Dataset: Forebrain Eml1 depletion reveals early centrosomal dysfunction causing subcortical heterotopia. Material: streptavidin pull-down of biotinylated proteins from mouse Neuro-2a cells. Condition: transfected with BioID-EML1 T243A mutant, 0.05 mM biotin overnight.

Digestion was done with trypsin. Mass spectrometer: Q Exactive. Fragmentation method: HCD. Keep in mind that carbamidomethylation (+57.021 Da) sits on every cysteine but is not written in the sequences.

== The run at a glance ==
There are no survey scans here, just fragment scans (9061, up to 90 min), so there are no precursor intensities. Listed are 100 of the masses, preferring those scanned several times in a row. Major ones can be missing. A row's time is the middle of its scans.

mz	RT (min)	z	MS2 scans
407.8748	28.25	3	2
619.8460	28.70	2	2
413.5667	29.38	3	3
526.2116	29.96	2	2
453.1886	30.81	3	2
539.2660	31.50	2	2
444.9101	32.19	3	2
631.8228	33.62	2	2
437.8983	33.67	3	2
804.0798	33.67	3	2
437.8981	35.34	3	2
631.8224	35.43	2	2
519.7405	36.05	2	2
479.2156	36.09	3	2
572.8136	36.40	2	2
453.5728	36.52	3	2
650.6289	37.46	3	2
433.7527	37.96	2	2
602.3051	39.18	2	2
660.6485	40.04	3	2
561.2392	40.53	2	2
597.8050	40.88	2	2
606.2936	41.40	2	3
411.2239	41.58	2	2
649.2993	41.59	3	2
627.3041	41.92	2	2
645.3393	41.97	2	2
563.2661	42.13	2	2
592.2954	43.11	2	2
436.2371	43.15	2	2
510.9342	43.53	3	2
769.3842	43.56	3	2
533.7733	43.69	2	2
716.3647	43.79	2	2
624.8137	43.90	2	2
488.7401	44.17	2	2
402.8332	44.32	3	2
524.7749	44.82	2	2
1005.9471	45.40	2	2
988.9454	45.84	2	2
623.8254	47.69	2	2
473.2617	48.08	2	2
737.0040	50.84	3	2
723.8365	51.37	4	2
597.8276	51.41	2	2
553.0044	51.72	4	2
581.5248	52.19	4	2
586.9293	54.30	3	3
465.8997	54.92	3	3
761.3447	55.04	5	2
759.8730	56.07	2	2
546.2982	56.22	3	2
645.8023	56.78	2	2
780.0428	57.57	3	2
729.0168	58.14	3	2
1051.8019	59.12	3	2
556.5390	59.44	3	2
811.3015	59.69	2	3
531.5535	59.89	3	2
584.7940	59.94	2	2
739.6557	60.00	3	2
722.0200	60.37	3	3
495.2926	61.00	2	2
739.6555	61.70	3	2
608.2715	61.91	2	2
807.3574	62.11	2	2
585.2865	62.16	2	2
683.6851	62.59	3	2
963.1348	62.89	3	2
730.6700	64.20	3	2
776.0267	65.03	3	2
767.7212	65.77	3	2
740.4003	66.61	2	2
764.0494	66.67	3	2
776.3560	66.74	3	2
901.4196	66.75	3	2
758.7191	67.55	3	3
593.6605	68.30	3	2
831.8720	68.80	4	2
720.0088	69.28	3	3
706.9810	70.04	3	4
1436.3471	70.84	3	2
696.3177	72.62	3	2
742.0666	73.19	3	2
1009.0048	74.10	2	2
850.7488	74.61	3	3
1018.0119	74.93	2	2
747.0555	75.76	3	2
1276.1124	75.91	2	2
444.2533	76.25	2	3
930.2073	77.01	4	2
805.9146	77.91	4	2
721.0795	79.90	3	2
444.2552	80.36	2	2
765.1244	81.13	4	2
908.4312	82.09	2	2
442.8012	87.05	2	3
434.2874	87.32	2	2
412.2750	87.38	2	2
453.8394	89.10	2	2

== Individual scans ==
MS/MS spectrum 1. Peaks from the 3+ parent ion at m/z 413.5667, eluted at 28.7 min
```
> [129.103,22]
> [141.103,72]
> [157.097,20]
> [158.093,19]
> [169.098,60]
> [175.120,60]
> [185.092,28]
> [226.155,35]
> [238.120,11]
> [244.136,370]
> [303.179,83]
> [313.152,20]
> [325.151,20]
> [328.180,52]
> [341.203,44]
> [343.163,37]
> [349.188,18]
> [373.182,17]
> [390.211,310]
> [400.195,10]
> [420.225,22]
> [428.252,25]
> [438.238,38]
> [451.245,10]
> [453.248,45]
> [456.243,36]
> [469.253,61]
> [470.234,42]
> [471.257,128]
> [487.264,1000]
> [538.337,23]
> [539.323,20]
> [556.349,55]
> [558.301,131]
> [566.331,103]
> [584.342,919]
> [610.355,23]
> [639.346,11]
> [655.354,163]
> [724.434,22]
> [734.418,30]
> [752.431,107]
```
Peak assignments: {"y1+ +R": 175.120, "y3+ +GA": 303.179, "y4+ +S": 390.211, "y5+ +P": 487.264, "y5++": 244.136, "y6+ +A": 558.301, "y7+ +P": 655.354, "y7++": 328.180, "b2+ +KP": 226.155, "b3++ +S": 157.097, "b5+ +AS": 471.257, "b6+ +L": 584.342, "b7++ +P": 341.203, "b8+ +A": 752.431, "y1-NH3+": 158.093, "y4-NH3+": 373.182, "y5-H2O+": 469.253, "y5-NH3+": 470.234, "b5-H2O+": 453.248, "b6-H2O+": 566.331, "b8-H2O+": 734.418, "a6+": 556.349, "a8+": 724.434, "int. PA-CO": 141.103, "int. PA": 169.098, "int. PS": 185.092, "int. APSG": 313.152, "int. PSAS": 343.163, "int. PSASL": 456.243}
Possible peptides: {"KPSASLPAPSGAR": 0.99}
Protein: Echinoderm microtubule-associated protein-like 1 (Eml1, Q05BC3)

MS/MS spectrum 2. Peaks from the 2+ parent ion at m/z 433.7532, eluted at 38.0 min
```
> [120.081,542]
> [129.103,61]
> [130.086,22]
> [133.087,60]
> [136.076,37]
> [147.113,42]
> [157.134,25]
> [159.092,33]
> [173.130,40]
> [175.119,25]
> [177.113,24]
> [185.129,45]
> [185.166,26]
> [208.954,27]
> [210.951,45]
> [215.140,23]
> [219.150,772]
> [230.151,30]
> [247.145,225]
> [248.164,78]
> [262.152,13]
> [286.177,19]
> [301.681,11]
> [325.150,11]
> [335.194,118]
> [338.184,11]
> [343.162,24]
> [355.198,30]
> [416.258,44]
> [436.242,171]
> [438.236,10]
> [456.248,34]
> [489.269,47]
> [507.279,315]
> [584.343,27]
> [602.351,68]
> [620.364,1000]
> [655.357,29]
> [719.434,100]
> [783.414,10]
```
Peak assignments: {"y1+ +K": 147.113, "y2+ +T": 248.164, "y3+ +S": 335.194, "y4+ +T": 436.242, "y5+ +A": 507.279, "y6+ +I": 620.364, "y7+ +V": 719.434, "b2+ +FV": 247.145, "y1-H2O+": 129.103, "y1-NH3+": 130.086, "y2-H2O+": 230.151, "y5-H2O+": 489.269, "y6-H2O+": 602.351, "y6-H2O++": 301.681, "a2+": 219.150, "int. IA-CO": 157.134, "int. IA": 185.129, "int. IAT": 286.177, "imm. F": 120.081}
Possible peptides: {"FVIATSTK": 0.99}
Protein: Large ribosomal subunit protein eL6 (Rpl6, P47911)

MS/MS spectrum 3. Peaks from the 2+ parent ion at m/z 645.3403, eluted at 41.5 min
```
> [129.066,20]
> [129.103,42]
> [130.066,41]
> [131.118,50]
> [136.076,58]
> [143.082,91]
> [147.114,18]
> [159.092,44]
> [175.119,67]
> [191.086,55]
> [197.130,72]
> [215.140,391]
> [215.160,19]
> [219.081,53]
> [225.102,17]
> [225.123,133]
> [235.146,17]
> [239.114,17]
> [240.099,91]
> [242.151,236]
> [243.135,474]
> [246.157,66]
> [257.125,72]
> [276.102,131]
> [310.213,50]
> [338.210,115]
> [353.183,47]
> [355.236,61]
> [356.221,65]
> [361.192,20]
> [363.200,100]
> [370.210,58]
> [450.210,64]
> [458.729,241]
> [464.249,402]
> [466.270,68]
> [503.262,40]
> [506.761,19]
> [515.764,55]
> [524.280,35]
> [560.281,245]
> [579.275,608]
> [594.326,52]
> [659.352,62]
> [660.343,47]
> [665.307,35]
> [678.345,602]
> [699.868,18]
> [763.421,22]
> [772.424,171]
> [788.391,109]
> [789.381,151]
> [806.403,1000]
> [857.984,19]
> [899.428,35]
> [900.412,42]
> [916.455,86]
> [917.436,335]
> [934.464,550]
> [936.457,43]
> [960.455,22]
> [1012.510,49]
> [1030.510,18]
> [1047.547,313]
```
Peak assignments: {"y1+ +R": 175.119, "y3+ +ST": 363.200, "y4+ +T": 464.249, "y5+ +D": 579.275, "y6+ +V": 678.345, "y7+ +Q": 806.403, "y8+ +Q": 934.464, "y9+ +L": 1047.547, "y9++": 524.280, "b2+ +EL": 243.135, "b3+ +L": 356.221, "y7-H2O+": 788.391, "y7-NH3+": 789.381, "y8-H2O+": 916.455, "y8-NH3+": 917.436, "y8-H2O++": 458.729, "y9-NH3++": 515.764, "b2-H2O+": 225.123, "b3-H2O+": 338.210, "b4-H2O+": 466.270, "b5-H2O+": 594.326, "a2+": 215.140, "int. LQ": 242.151, "int. QQ": 257.125, "int. LLQ": 355.236, "int. LQQ": 370.210}
Possible peptides: {"ELLQQVDTSTR": 0.99}
Protein: Keratin, type II cytoskeletal 1 (KRT1, P04264, Homo sapiens) (or a close relative), a common contaminant

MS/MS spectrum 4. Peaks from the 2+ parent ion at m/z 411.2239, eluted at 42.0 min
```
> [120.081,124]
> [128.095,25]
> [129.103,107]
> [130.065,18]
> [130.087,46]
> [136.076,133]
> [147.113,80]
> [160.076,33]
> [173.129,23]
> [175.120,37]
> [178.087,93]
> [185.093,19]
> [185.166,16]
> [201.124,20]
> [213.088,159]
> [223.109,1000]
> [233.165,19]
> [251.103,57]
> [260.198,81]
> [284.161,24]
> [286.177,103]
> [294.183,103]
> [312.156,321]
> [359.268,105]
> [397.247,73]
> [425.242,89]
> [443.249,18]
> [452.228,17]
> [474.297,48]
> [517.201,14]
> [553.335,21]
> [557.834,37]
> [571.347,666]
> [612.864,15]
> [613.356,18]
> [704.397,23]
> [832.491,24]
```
Peak assignments: {"y1+ +K": 147.113, "y2+ +L": 260.198, "y3+ +V": 359.268, "y4+ +D": 474.297, "y5+ +P": 571.347, "y5++": 286.177, "b2+ +YS": 251.103, "y1-H2O+": 129.103, "y1-NH3+": 130.087, "y5-H2O+": 553.335, "a2+": 223.109, "int. SP": 185.093, "int. PD": 213.088, "int. PDV": 312.156, "int. PDVL": 425.242, "imm. Y": 136.076}
Possible peptides: {"YSPDVLK": 0.99}
Protein: Proteasome adapter and scaffold protein ECM29 (Ecpas, Q6PDI5)

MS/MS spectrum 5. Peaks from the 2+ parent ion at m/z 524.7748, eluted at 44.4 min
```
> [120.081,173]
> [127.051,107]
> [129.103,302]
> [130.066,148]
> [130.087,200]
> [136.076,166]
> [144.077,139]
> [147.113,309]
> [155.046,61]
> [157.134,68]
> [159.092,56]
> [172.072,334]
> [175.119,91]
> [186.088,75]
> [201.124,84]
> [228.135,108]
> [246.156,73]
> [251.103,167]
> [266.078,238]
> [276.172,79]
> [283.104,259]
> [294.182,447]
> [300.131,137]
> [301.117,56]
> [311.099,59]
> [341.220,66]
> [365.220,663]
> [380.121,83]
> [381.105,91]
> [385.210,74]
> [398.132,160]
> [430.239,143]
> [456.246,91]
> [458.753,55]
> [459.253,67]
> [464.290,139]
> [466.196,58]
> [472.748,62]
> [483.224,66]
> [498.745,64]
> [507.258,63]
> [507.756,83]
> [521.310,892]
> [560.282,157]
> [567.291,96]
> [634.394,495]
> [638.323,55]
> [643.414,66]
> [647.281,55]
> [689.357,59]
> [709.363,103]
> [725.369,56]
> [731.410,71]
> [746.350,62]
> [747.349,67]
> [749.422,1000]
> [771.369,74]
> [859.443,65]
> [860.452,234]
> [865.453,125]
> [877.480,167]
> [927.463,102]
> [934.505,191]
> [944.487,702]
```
Peak assignments: {"y1+ +K": 147.113, "y2+ +F": 294.182, "y3+ +A": 365.220, "y4+ +V": 464.290, "y5+ +G": 521.310, "y6+ +L": 634.394, "y7+ +D": 749.422, "y8+ +Q": 877.480, "y9+ +G": 934.505, "b2+ +NG": 172.072, "b3+ +Q": 300.131, "y1-H2O+": 129.103, "y1-NH3+": 130.087, "y2-H2O+": 276.172, "y7-H2O+": 731.410, "y8-NH3+": 860.452, "y8-H2O++": 430.239, "y9-H2O++": 458.753, "b2-NH3+": 155.046, "b3-NH3+": 283.104, "b4-NH3+": 398.132, "a2+": 144.077, "int. GQ": 186.088, "int. GVA": 228.135, "int. GQD": 301.117, "int. LGVA": 341.220, "int. DLGV": 385.210, "imm. F": 120.081}
Possible peptides: {"NGQDLGVAFK": 0.99}
Protein: Heterogeneous nuclear ribonucleoprotein U (Hnrnpu, Q8VEK3)

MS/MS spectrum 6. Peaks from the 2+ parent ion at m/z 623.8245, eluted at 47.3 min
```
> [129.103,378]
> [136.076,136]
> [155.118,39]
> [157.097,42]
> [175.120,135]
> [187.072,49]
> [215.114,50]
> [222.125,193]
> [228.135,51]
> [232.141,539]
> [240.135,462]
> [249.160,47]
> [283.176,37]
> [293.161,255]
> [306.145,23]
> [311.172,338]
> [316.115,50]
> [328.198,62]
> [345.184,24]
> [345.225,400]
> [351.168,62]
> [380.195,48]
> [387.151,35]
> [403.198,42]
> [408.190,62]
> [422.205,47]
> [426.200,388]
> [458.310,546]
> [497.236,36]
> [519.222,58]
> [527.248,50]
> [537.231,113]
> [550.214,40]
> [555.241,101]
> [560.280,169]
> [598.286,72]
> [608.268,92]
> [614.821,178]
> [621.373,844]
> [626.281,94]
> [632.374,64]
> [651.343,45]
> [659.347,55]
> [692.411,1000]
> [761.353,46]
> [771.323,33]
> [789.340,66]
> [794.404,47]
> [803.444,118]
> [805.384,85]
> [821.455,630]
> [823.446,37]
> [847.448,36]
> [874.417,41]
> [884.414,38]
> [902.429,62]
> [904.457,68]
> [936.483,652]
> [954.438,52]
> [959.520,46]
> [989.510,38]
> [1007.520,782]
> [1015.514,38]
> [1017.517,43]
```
Peak assignments: {"y1+ +R": 175.120, "y2+ +G": 232.141, "y3+ +I": 345.225, "y4+ +L": 458.310, "y5+ +Y": 621.373, "y6+ +A": 692.411, "y7+ +E": 821.455, "y8+ +D": 936.483, "y9+ +A": 1007.520, "b2+ +[Gln->pyro-Glu]-QK": 240.135, "b3+ +A": 311.172, "b4+ +D": 426.200, "b5+ +E": 555.241, "b6+ +A": 626.281, "b7+ +Y": 789.340, "b8+ +L": 902.429, "b9+ +I": 1015.514, "y2-NH3+": 215.114, "y3-NH3+": 328.198, "y7-H2O+": 803.444, "y9-H2O+": 989.510, "b2-H2O+": 222.125, "b3-H2O+": 293.161, "b4-H2O+": 408.190, "b5-H2O+": 537.231, "b6-H2O+": 608.268, "b8-H2O+": 884.414, "a3+": 283.176, "a5+": 527.248, "a6+": 598.286, "a7+": 761.353, "parent-H2O++": 614.821, "int. AD": 187.072, "int. ADE": 316.115, "int. ADEA": 387.151, "imm. Y": 136.076}
Possible peptides: {"[Gln->pyro-Glu]-QKADEAYLIGR": 0.99}
Protein: Pyruvate carboxylase, mitochondrial (Pc, Q05920)

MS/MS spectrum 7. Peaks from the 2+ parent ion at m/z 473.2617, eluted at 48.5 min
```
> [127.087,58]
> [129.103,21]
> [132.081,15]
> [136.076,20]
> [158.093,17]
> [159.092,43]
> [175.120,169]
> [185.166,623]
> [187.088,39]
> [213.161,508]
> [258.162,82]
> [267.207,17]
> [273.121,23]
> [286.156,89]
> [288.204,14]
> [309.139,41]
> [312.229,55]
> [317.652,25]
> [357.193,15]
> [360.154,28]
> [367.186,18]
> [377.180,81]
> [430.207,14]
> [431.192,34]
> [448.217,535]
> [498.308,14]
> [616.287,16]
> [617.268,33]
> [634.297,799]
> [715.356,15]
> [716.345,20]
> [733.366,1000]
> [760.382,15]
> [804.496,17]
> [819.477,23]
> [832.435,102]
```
Peak assignments: {"y1+ +R": 175.120, "y3+ +SD": 377.180, "y4+ +A": 448.217, "y5+ +W": 634.297, "y5++": 317.652, "y6+ +V": 733.366, "y6++": 367.186, "y7+ +V": 832.435, "b2+ +LV": 213.161, "b3+ +V": 312.229, "b4+ +W": 498.308, "y1-NH3+": 158.093, "y2-NH3+": 273.121, "y3-NH3+": 360.154, "y4-H2O+": 430.207, "y4-NH3+": 431.192, "y5-H2O+": 616.287, "y5-NH3+": 617.268, "y5-NH3++": 309.139, "y6-H2O+": 715.356, "y6-NH3+": 716.345, "a2+": 185.166, "int. VW-CO": 258.162, "int. VW": 286.156, "int. VWA": 357.193, "imm. W": 159.092}
Possible peptides: {"LVVWASDR": 0.99}
Protein: Methylcrotonoyl-CoA carboxylase subunit alpha, mitochondrial (Mccc1, Q99MR8)

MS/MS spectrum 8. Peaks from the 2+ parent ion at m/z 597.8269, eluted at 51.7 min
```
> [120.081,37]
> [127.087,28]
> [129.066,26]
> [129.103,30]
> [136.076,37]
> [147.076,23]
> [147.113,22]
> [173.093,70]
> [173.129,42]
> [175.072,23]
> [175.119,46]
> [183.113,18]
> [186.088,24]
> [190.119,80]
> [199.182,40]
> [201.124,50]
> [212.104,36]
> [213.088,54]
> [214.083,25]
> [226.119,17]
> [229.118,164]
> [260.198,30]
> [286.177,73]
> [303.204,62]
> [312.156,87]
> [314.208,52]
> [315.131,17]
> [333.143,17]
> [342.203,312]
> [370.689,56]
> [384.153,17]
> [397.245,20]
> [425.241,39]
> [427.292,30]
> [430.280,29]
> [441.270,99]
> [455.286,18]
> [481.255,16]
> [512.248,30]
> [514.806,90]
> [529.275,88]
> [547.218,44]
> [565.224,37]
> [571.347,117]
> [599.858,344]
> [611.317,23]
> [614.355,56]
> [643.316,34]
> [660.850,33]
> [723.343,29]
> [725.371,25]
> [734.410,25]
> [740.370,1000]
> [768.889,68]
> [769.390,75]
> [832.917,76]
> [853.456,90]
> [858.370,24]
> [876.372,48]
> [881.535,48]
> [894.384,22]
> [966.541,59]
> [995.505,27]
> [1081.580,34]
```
Peak assignments: {"y1+ +R": 175.119, "y4+ +PQE": 529.275, "y5+ +N": 643.316, "y6+ +P": 740.370, "y6++": 370.689, "y7+ +I": 853.456, "y8+ +I": 966.541, "b2+ +ID": 229.118, "b3+ +I": 342.203, "b4+ +I": 455.286, "y4-NH3+": 512.248, "y6-NH3+": 723.343, "a2+": 201.124, "a3+": 314.208, "a4+": 427.292, "int. PN": 212.104, "int. PQ": 226.119}
Possible peptides: {"IDIIPNPQER": 0.99}
Protein: Heat shock protein HSP 90-beta (Hsp90ab1, P11499)

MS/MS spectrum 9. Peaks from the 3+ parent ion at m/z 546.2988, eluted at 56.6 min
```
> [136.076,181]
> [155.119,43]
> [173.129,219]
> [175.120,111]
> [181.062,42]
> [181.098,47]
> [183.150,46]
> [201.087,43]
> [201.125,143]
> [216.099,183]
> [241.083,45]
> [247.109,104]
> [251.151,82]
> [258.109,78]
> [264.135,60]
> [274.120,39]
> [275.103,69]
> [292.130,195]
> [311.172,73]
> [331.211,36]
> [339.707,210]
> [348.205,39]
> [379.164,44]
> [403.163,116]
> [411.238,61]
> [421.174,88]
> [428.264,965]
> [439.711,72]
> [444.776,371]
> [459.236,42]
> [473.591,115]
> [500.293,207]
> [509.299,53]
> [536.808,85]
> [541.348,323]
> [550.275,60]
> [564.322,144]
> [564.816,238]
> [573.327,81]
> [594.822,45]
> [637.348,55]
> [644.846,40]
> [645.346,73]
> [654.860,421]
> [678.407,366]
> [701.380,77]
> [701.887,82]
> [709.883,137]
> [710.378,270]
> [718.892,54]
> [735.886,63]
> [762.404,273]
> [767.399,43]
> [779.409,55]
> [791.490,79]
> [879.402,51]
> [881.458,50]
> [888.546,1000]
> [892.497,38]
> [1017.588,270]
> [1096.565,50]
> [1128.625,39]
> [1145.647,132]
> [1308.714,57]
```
Peak assignments: {"y1+ +R": 175.120, "y3+ +GV": 331.211, "y4+ +P": 428.264, "y5+ +L": 541.348, "y6+ +H": 678.407, "y6++": 339.707, "y7+ +I": 791.490, "y8+ +P": 888.546, "y8++": 444.776, "y9+ +E": 1017.588, "y9++": 509.299, "y10+ +Q": 1145.647, "y10++": 573.327, "y11+ +Y": 1308.714, "y11++": 654.860, "y12++ +Q": 718.892, "y13++ +S": 762.404, "b2+ +LS": 201.125, "y4-NH3+": 411.238, "y9-H2O++": 500.293, "y10-NH3+": 1128.625, "y10-H2O++": 564.322, "y10-NH3++": 564.816, "y12-H2O++": 709.883, "y12-NH3++": 710.378, "b3-H2O+": 311.172, "b11-H2O++": 644.846, "a2+": 173.129, "int. SQ": 216.099, "int. IH": 251.151, "int. QE": 258.109, "int. QY-CO": 264.135, "int. QY": 292.130, "int. PIH": 348.205, "int. SQY": 379.164, "int. YQE-H2O": 403.163, "int. YQE": 421.174, "imm. Y": 136.076}
Possible peptides: {"LSQYQEPIHLPGVR": 0.99}
Protein: Propionyl-CoA carboxylase alpha chain, mitochondrial (Pcca, Q91ZA3)

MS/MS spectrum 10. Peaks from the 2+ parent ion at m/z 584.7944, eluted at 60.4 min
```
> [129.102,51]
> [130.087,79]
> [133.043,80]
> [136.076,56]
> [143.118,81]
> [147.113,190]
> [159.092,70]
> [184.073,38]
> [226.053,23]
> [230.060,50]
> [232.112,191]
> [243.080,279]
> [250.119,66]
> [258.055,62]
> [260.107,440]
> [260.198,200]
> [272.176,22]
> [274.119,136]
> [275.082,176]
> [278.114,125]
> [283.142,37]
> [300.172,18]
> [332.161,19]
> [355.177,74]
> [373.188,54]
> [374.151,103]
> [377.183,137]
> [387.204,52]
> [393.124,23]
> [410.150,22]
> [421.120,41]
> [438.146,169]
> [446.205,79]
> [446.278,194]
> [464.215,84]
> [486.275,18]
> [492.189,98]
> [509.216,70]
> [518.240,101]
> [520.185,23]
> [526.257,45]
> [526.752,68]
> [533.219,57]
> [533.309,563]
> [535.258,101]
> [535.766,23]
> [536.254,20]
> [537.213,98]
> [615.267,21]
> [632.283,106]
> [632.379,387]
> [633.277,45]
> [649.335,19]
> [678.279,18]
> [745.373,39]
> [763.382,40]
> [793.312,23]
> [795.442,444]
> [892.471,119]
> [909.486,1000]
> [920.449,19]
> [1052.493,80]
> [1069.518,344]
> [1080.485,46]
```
Peak assignments: {"y1+ +K": 147.113, "y2+ +I": 260.198, "y3+ +W": 446.278, "y4+ +S": 533.309, "y5+ +V": 632.379, "y6+ +Y": 795.442, "y7+ +N": 909.486, "y8+ +C": 1069.518, "y8++": 535.258, "b2+ +VC": 260.107, "b3+ +N": 374.151, "b4+ +Y": 537.213, "y1-H2O+": 129.102, "y1-NH3+": 130.087, "y8-NH3+": 1052.493, "y8-H2O++": 526.257, "y8-NH3++": 526.752, "b4-NH3+": 520.185, "a2+": 232.112, "a4+": 509.216, "int. NY-CO": 250.119, "int. WI-CO": 272.176, "int. SW": 274.119, "int. CN": 275.082, "int. NY": 278.114, "int. WI": 300.172, "int. VSW-H2O": 355.177, "int. VSW": 373.188, "int. NYV": 377.183, "int. SWI": 387.204, "int. CNY": 438.146, "int. NYVS": 464.215, "int. VSWI": 486.275, "int. YVSW": 536.254, "imm. C(cam)": 133.043, "imm. Y": 136.076, "imm. W": 159.092}
Possible peptides: {"VCNYVSWIK": 0.99}
Protein: Serine protease 1 (PRSS1, P00760, Bos taurus), a common contaminant

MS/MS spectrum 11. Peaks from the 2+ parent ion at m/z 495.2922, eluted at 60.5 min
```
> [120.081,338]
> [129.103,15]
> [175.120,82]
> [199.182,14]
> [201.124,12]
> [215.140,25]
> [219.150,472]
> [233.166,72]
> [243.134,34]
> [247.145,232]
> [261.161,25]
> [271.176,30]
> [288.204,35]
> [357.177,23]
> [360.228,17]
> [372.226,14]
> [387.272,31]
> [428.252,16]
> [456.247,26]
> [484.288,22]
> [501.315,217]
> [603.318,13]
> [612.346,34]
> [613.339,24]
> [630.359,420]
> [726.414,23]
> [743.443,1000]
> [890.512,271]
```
Peak assignments: {"y1+ +R": 175.120, "y2+ +I": 288.204, "y3+ +V": 387.272, "y4+ +N": 501.315, "y5+ +E": 630.359, "y6+ +L": 743.443, "y6++": 372.226, "y7+ +F": 890.512, "b2+ +VF": 247.145, "b3+ +L": 360.228, "b5+ +EN": 603.318, "y2-NH3+": 271.176, "y4-NH3+": 484.288, "y5-H2O+": 612.346, "y6-NH3+": 726.414, "a2+": 219.150, "int. LE-CO": 215.140, "int. FL-CO": 233.166, "int. LE": 243.134, "int. FL": 261.161, "int. LEN": 357.177, "int. LENV": 456.247, "imm. F": 120.081}
Possible peptides: {"VFLENVIR": 0.99}
Protein: Histone H4 (H4c1, P62806)

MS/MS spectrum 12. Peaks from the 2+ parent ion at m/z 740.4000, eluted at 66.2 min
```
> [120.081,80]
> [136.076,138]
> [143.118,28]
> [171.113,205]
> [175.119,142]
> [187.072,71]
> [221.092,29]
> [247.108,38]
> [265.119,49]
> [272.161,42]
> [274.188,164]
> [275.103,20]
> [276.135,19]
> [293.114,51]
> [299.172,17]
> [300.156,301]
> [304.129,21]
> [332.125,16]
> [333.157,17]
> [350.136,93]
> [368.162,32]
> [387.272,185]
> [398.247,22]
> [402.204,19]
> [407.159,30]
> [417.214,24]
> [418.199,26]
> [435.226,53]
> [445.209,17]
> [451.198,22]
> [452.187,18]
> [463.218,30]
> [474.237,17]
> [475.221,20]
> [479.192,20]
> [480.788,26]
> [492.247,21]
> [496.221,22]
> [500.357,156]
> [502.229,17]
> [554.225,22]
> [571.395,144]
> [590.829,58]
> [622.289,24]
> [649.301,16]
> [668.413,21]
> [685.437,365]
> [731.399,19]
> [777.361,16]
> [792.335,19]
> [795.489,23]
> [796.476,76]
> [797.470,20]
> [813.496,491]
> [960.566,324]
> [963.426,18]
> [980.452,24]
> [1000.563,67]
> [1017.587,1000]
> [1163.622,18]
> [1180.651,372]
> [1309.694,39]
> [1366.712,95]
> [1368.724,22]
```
Peak assignments: {"y1+ +R": 175.119, "y2+ +V": 274.188, "y3+ +I": 387.272, "y4+ +L": 500.357, "y5+ +A": 571.395, "y6+ +N": 685.437, "y7+ +Q": 813.496, "y8+ +F": 960.566, "y8++": 480.788, "y9+ +G": 1017.587, "y10+ +Y": 1180.651, "y10++": 590.829, "y11+ +E": 1309.694, "y12+ +G": 1366.712, "b2+ +LG": 171.113, "b3+ +E": 300.156, "b4+ +Y": 463.218, "b9+": 980.452, "y6-NH3+": 668.413, "y7-NH3+": 796.476, "y9-NH3+": 1000.563, "y10-NH3+": 1163.622, "b4-H2O+": 445.209, "b5-H2O+": 502.229, "b6-H2O+": 649.301, "b7-H2O+": 777.361, "b9-NH3+": 963.426, "a2+": 143.118, "a3+": 272.161, "a4+": 435.226, "parent-H2O++": 731.399, "int. GE": 187.072, "int. YG": 221.092, "int. EY-CO": 265.119, "int. EY-H2O": 275.103, "int. FQ": 276.135, "int. EY": 293.114, "int. NAL": 299.172, "int. GEY-H2O": 332.125, "int. GFQ": 333.157, "int. GEY": 350.136, "int. YGF": 368.162, "int. GEYG": 407.159, "int. YGFQ": 496.221, "imm. F": 120.081, "imm. Y": 136.076}
Possible peptides: {"LGEYGFQNALIVR": 0.95}
Protein: Albumin (ALB, P02769, Bos taurus), a common contaminant

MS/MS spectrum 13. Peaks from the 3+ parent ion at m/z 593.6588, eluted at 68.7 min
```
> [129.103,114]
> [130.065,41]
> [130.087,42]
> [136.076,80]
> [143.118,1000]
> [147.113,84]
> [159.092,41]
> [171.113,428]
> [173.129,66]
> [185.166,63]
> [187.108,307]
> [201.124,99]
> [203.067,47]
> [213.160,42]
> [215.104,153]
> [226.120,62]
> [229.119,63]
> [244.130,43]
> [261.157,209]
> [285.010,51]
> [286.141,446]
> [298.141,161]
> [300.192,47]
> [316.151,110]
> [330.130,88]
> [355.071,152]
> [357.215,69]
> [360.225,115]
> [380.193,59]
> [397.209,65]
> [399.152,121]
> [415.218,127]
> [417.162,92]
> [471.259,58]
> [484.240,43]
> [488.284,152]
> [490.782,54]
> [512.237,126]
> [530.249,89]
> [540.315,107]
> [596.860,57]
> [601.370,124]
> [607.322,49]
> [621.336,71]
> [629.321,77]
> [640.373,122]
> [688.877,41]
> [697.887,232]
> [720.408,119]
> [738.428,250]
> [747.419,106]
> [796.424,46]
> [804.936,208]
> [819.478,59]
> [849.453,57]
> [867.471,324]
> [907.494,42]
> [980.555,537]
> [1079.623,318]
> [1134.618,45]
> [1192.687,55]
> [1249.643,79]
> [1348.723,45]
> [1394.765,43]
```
Peak assignments: {"y1+ +K": 147.113, "y2+ +N": 261.157, "y3+ +V": 360.225, "y4+ +Q": 488.284, "y5+ +I": 601.370, "y6+ +H": 738.428, "y7+ +E": 867.471, "y8+ +I": 980.555, "y8++": 490.782, "y9+ +V": 1079.623, "y9++": 540.315, "y10++ +L": 596.860, "y11++ +S": 640.373, "y12+ +D": 1394.765, "y12++": 697.887, "y13++ +V": 747.419, "y14++ +D": 804.936, "b2+ +GL": 171.113, "b3+ +D": 286.141, "y1-H2O+": 129.103, "y1-NH3+": 130.087, "y2-NH3+": 244.130, "y4-NH3+": 471.259, "y7-H2O+": 849.453, "y12-H2O++": 688.877, "y14-NH3++": 796.424, "a2+": 143.118, "int. SL-CO": 173.129, "int. LV-CO": 185.166, "int. DV-CO": 187.108, "int. SL": 201.124, "int. DS": 203.067, "int. LV": 213.160, "int. DV": 215.104, "int. LD": 229.119, "int. DSL-H2O": 298.141, "int. SLV": 300.192, "int. DSL": 316.151, "int. DVD": 330.130, "int. IEH": 380.193, "int. VDSL": 415.218, "int. DVDS": 417.162}
Possible peptides: {"GLDVDSLVIEHIQVNK": 0.99}
Protein: Large ribosomal subunit protein uL22 (Rpl17, Q9CPR4)

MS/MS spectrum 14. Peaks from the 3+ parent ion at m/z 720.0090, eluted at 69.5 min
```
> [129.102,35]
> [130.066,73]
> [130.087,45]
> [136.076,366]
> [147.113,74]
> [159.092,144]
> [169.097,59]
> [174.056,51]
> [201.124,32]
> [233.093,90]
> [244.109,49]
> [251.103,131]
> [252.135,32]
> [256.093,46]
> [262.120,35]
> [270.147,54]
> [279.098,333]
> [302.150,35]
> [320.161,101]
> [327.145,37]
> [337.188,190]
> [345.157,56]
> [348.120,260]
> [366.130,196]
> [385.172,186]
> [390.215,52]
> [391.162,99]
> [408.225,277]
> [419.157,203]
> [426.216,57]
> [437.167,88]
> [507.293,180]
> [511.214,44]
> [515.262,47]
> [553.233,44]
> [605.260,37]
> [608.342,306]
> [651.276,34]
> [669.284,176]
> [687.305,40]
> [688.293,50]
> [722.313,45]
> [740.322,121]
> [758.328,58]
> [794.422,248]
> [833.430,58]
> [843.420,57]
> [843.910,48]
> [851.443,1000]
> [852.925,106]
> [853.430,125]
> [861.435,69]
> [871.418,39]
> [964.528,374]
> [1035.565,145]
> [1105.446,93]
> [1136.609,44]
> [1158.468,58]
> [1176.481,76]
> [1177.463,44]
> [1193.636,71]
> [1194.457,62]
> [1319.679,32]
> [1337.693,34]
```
Peak assignments: {"y1+ +K": 147.113, "y2+ +W[Trp->Kynurenin]": 337.188, "y2++": 169.097, "y3+ +A": 408.225, "y4+ +V": 507.293, "y5+ +T": 608.342, "y6+ +W": 794.422, "y7+ +G": 851.443, "y8+ +L": 964.528, "y9+ +A": 1035.565, "y10+ +T": 1136.609, "y11+ +G": 1193.636, "y13+ +GS": 1337.693, "y17++": 861.435, "b2+ +YD": 279.098, "b3+ +S": 366.130, "b4+ +A": 437.167, "b6+ +PA": 605.260, "y1-H2O+": 129.102, "y1-NH3+": 130.087, "y2-NH3+": 320.161, "y3-H2O+": 390.215, "y7-H2O+": 833.430, "y13-H2O+": 1319.679, "y17-NH3++": 852.925, "b3-H2O+": 348.120, "b4-H2O+": 419.157, "b7-H2O+": 688.293, "b12-H2O+": 1105.446, "b13-H2O+": 1176.481, "a2+": 251.103, "int. TV": 201.124, "int. GW": 244.109, "int. PAT-H2O": 252.135, "int. AW[Trp->Kynurenin]": 262.120, "int. PAT": 270.147, "int. GWT-H2O": 327.145, "int. GWT": 345.157, "int. PATD": 385.172, "imm. Y": 136.076, "imm. W": 159.092, "y17-NH3++ 13C": 853.430}
Possible peptides: {"YDSAPATDGSGTALGWTVAW[Trp->Kynurenin]K": 0.90}
Protein: Streptavidin (P22629, Streptomyces avidinii), a common contaminant

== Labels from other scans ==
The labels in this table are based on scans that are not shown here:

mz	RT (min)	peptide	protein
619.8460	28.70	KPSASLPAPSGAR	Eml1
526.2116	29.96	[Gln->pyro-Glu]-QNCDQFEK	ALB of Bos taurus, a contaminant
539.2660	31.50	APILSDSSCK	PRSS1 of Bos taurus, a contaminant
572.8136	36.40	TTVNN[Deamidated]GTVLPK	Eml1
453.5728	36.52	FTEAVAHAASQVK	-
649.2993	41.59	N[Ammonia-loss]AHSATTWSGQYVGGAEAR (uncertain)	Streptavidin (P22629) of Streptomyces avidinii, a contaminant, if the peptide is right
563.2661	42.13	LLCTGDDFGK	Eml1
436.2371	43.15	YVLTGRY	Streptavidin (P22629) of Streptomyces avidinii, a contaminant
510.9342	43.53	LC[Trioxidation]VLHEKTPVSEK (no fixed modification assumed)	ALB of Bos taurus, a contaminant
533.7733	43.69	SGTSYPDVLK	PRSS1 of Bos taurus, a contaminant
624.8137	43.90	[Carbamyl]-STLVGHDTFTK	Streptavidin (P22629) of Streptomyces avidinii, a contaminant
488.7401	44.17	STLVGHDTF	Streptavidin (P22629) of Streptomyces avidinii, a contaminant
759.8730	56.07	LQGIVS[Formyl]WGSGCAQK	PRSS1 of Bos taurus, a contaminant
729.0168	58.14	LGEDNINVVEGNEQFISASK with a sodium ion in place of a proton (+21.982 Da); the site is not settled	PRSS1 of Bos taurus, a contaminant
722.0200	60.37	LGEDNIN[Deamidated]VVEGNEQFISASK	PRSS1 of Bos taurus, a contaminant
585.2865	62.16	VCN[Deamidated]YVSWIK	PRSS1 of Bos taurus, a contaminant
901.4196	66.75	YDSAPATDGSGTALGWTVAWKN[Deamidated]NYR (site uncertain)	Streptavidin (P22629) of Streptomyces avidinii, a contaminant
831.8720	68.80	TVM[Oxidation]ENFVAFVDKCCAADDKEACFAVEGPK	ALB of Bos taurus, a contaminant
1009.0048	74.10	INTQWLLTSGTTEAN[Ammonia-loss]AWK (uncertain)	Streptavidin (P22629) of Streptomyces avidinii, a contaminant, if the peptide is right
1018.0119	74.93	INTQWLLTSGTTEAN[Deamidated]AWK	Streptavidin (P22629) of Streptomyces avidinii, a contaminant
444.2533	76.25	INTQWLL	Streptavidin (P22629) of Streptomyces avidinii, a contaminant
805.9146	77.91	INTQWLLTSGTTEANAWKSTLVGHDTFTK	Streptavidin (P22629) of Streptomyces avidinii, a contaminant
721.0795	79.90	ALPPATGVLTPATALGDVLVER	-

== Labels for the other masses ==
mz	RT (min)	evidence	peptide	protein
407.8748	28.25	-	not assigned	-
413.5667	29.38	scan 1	KPSASLPAPSGAR	Eml1
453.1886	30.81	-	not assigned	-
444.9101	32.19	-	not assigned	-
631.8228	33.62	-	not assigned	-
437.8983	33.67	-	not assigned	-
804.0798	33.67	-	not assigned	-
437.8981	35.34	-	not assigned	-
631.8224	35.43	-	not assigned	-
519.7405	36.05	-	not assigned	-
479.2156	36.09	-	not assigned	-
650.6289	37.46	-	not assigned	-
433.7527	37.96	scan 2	FVIATSTK	Rpl6
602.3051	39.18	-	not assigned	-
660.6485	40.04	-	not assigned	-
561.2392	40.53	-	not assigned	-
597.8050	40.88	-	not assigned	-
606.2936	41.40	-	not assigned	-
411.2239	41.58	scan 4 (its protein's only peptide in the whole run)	YSPDVLK	Ecpas (rests on one peptide)
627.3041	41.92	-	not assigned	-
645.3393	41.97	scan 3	ELLQQVDTSTR	KRT1 of Homo sapiens (or a close relative), a contaminant
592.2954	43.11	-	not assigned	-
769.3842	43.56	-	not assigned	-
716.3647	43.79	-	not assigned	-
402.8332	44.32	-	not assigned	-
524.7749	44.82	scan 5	NGQDLGVAFK	Hnrnpu
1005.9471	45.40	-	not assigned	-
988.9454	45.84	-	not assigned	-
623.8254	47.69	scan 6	[Gln->pyro-Glu]-QKADEAYLIGR	Pc
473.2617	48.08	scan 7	LVVWASDR	Mccc1
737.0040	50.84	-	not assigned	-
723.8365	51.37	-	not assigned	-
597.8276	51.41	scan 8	IDIIPNPQER	Hsp90ab1
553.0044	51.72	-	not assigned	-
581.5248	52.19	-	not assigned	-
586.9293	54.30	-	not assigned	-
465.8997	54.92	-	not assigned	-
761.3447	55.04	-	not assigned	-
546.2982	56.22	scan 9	LSQYQEPIHLPGVR	Pcca
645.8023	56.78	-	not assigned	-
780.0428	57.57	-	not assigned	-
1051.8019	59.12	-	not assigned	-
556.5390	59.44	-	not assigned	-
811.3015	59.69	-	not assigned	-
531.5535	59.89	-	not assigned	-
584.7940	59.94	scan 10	VCNYVSWIK	PRSS1 of Bos taurus, a contaminant
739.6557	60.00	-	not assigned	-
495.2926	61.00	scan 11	VFLENVIR	H4c1
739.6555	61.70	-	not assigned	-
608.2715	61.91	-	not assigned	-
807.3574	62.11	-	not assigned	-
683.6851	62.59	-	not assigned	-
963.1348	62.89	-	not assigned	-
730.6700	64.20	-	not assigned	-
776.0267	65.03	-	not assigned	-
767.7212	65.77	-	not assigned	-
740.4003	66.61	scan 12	LGEYGFQNALIVR	ALB of Bos taurus, a contaminant
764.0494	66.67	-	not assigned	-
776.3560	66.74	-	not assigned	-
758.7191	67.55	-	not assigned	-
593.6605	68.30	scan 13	GLDVDSLVIEHIQVNK	Rpl17
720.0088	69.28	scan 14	YDSAPATDGSGTALGWTVAW[Trp->Kynurenin]K	Streptavidin (P22629) of Streptomyces avidinii, a contaminant
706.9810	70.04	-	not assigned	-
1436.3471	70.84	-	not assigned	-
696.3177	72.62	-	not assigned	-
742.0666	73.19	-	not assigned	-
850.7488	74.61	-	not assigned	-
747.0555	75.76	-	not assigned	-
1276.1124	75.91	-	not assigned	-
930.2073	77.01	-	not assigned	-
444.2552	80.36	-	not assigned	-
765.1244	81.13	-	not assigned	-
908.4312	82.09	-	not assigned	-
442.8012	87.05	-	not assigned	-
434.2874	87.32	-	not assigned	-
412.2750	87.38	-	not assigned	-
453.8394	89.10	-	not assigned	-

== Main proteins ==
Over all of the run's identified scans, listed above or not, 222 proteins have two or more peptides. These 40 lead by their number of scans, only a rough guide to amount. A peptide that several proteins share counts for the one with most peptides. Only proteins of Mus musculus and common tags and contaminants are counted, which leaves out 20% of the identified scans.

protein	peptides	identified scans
Streptavidin (P22629, Streptomyces avidinii), a common contaminant	79	557
Albumin (ALB, P02769, Bos taurus), a common contaminant	127	259
Serine protease 1 (PRSS1, P00760, Bos taurus), a common contaminant	74	222
Acetyl-CoA carboxylase 1 (Acaca, Q5SWU9)	94	119
Echinoderm microtubule-associated protein-like 1 (Eml1, Q05BC3)	67	114
Pyruvate carboxylase, mitochondrial (Pc, Q05920)	67	112
Propionyl-CoA carboxylase alpha chain, mitochondrial (Pcca, Q91ZA3)	60	90
Keratin, type II cytoskeletal 1 (KRT1, P04264, Homo sapiens), a common contaminant	47	81
Keratin, type I cytoskeletal 10 (KRT10, P13645, Homo sapiens), a common contaminant	40	66
Methylcrotonoyl-CoA carboxylase subunit alpha, mitochondrial (Mccc1, Q99MR8)	47	65
Bifunctional ligase/repressor BirA (birA, P06709, Escherichia coli), a common contaminant	34	59
Keratin, type II cytoskeletal 2 epidermal (KRT2, P35908, Homo sapiens), a common contaminant	38	49
Keratin, type I cytoskeletal 9 (KRT9, P35527, Homo sapiens), a common contaminant	28	45
Putative gag-pol protein (gag-pol, Q1W5W7)	37	40
Heat shock cognate 71 kDa protein (Hspa8, P63017)	28	40
Heterogeneous nuclear ribonucleoprotein U (Hnrnpu, Q8VEK3)	26	35
Large ribosomal subunit protein eL6 (Rpl6, P47911)	20	28
Large ribosomal subunit protein uL30 (Rpl7, P14148)	21	25
Nucleolar RNA helicase 2 (Ddx21, Q9JIK5)	22	24
Nuclear migration protein nudC (Nudc, O35685)	16	24
Large ribosomal subunit protein uL4 (Rpl4, Q9D8E6)	19	23
Myb-binding protein 1A (Mybbp1a, Q7TPV4)	20	22
Echinoderm microtubule-associated protein-like 4 (Eml4, Q3UMY5)	19	20
Elongation factor 2 (Eef2, P58252)	18	20
Heat shock protein HSP 90-beta (Hsp90ab1, P11499)	18	20
Tubulin beta-5 chain (Tubb5, P99024)	17	19
Keratin, type II cytoskeletal 5 (KRT5, P13647, Homo sapiens), a common contaminant	16	19
Keratin, type I cytoskeletal 14 (KRT14, P02533, Homo sapiens), a common contaminant	16	19
Histone H1.5 (H1-5, P43276)	11	19
Histone H1.2 (H1-2, P15864)	11	16
Pinin (Pnn, O35691)	13	14
Actin, cytoplasmic 2 (Actg1, P63260)	12	14
Elongation factor 1-alpha 1 (Eef1a1, P10126)	12	14
T-complex protein 1 subunit theta (Cct8, P42932)	13	13
ATP synthase F(1) complex subunit alpha, mitochondrial (Atp5f1a, Q03265)	13	13
Tubulin alpha-1A chain (Tuba1a, P68369) (or a close relative)	10	13
Large ribosomal subunit protein eL15 (Rpl15, Q9CZM2)	8	13
Large ribosomal subunit protein eL8 (Rpl7a, P12970)	11	12
Peptidyl-prolyl cis-trans isomerase G (Ppig, A2AR02)	8	12
RNA-binding protein with serine-rich domain 1 (Rnps1, Q99M28)	5	12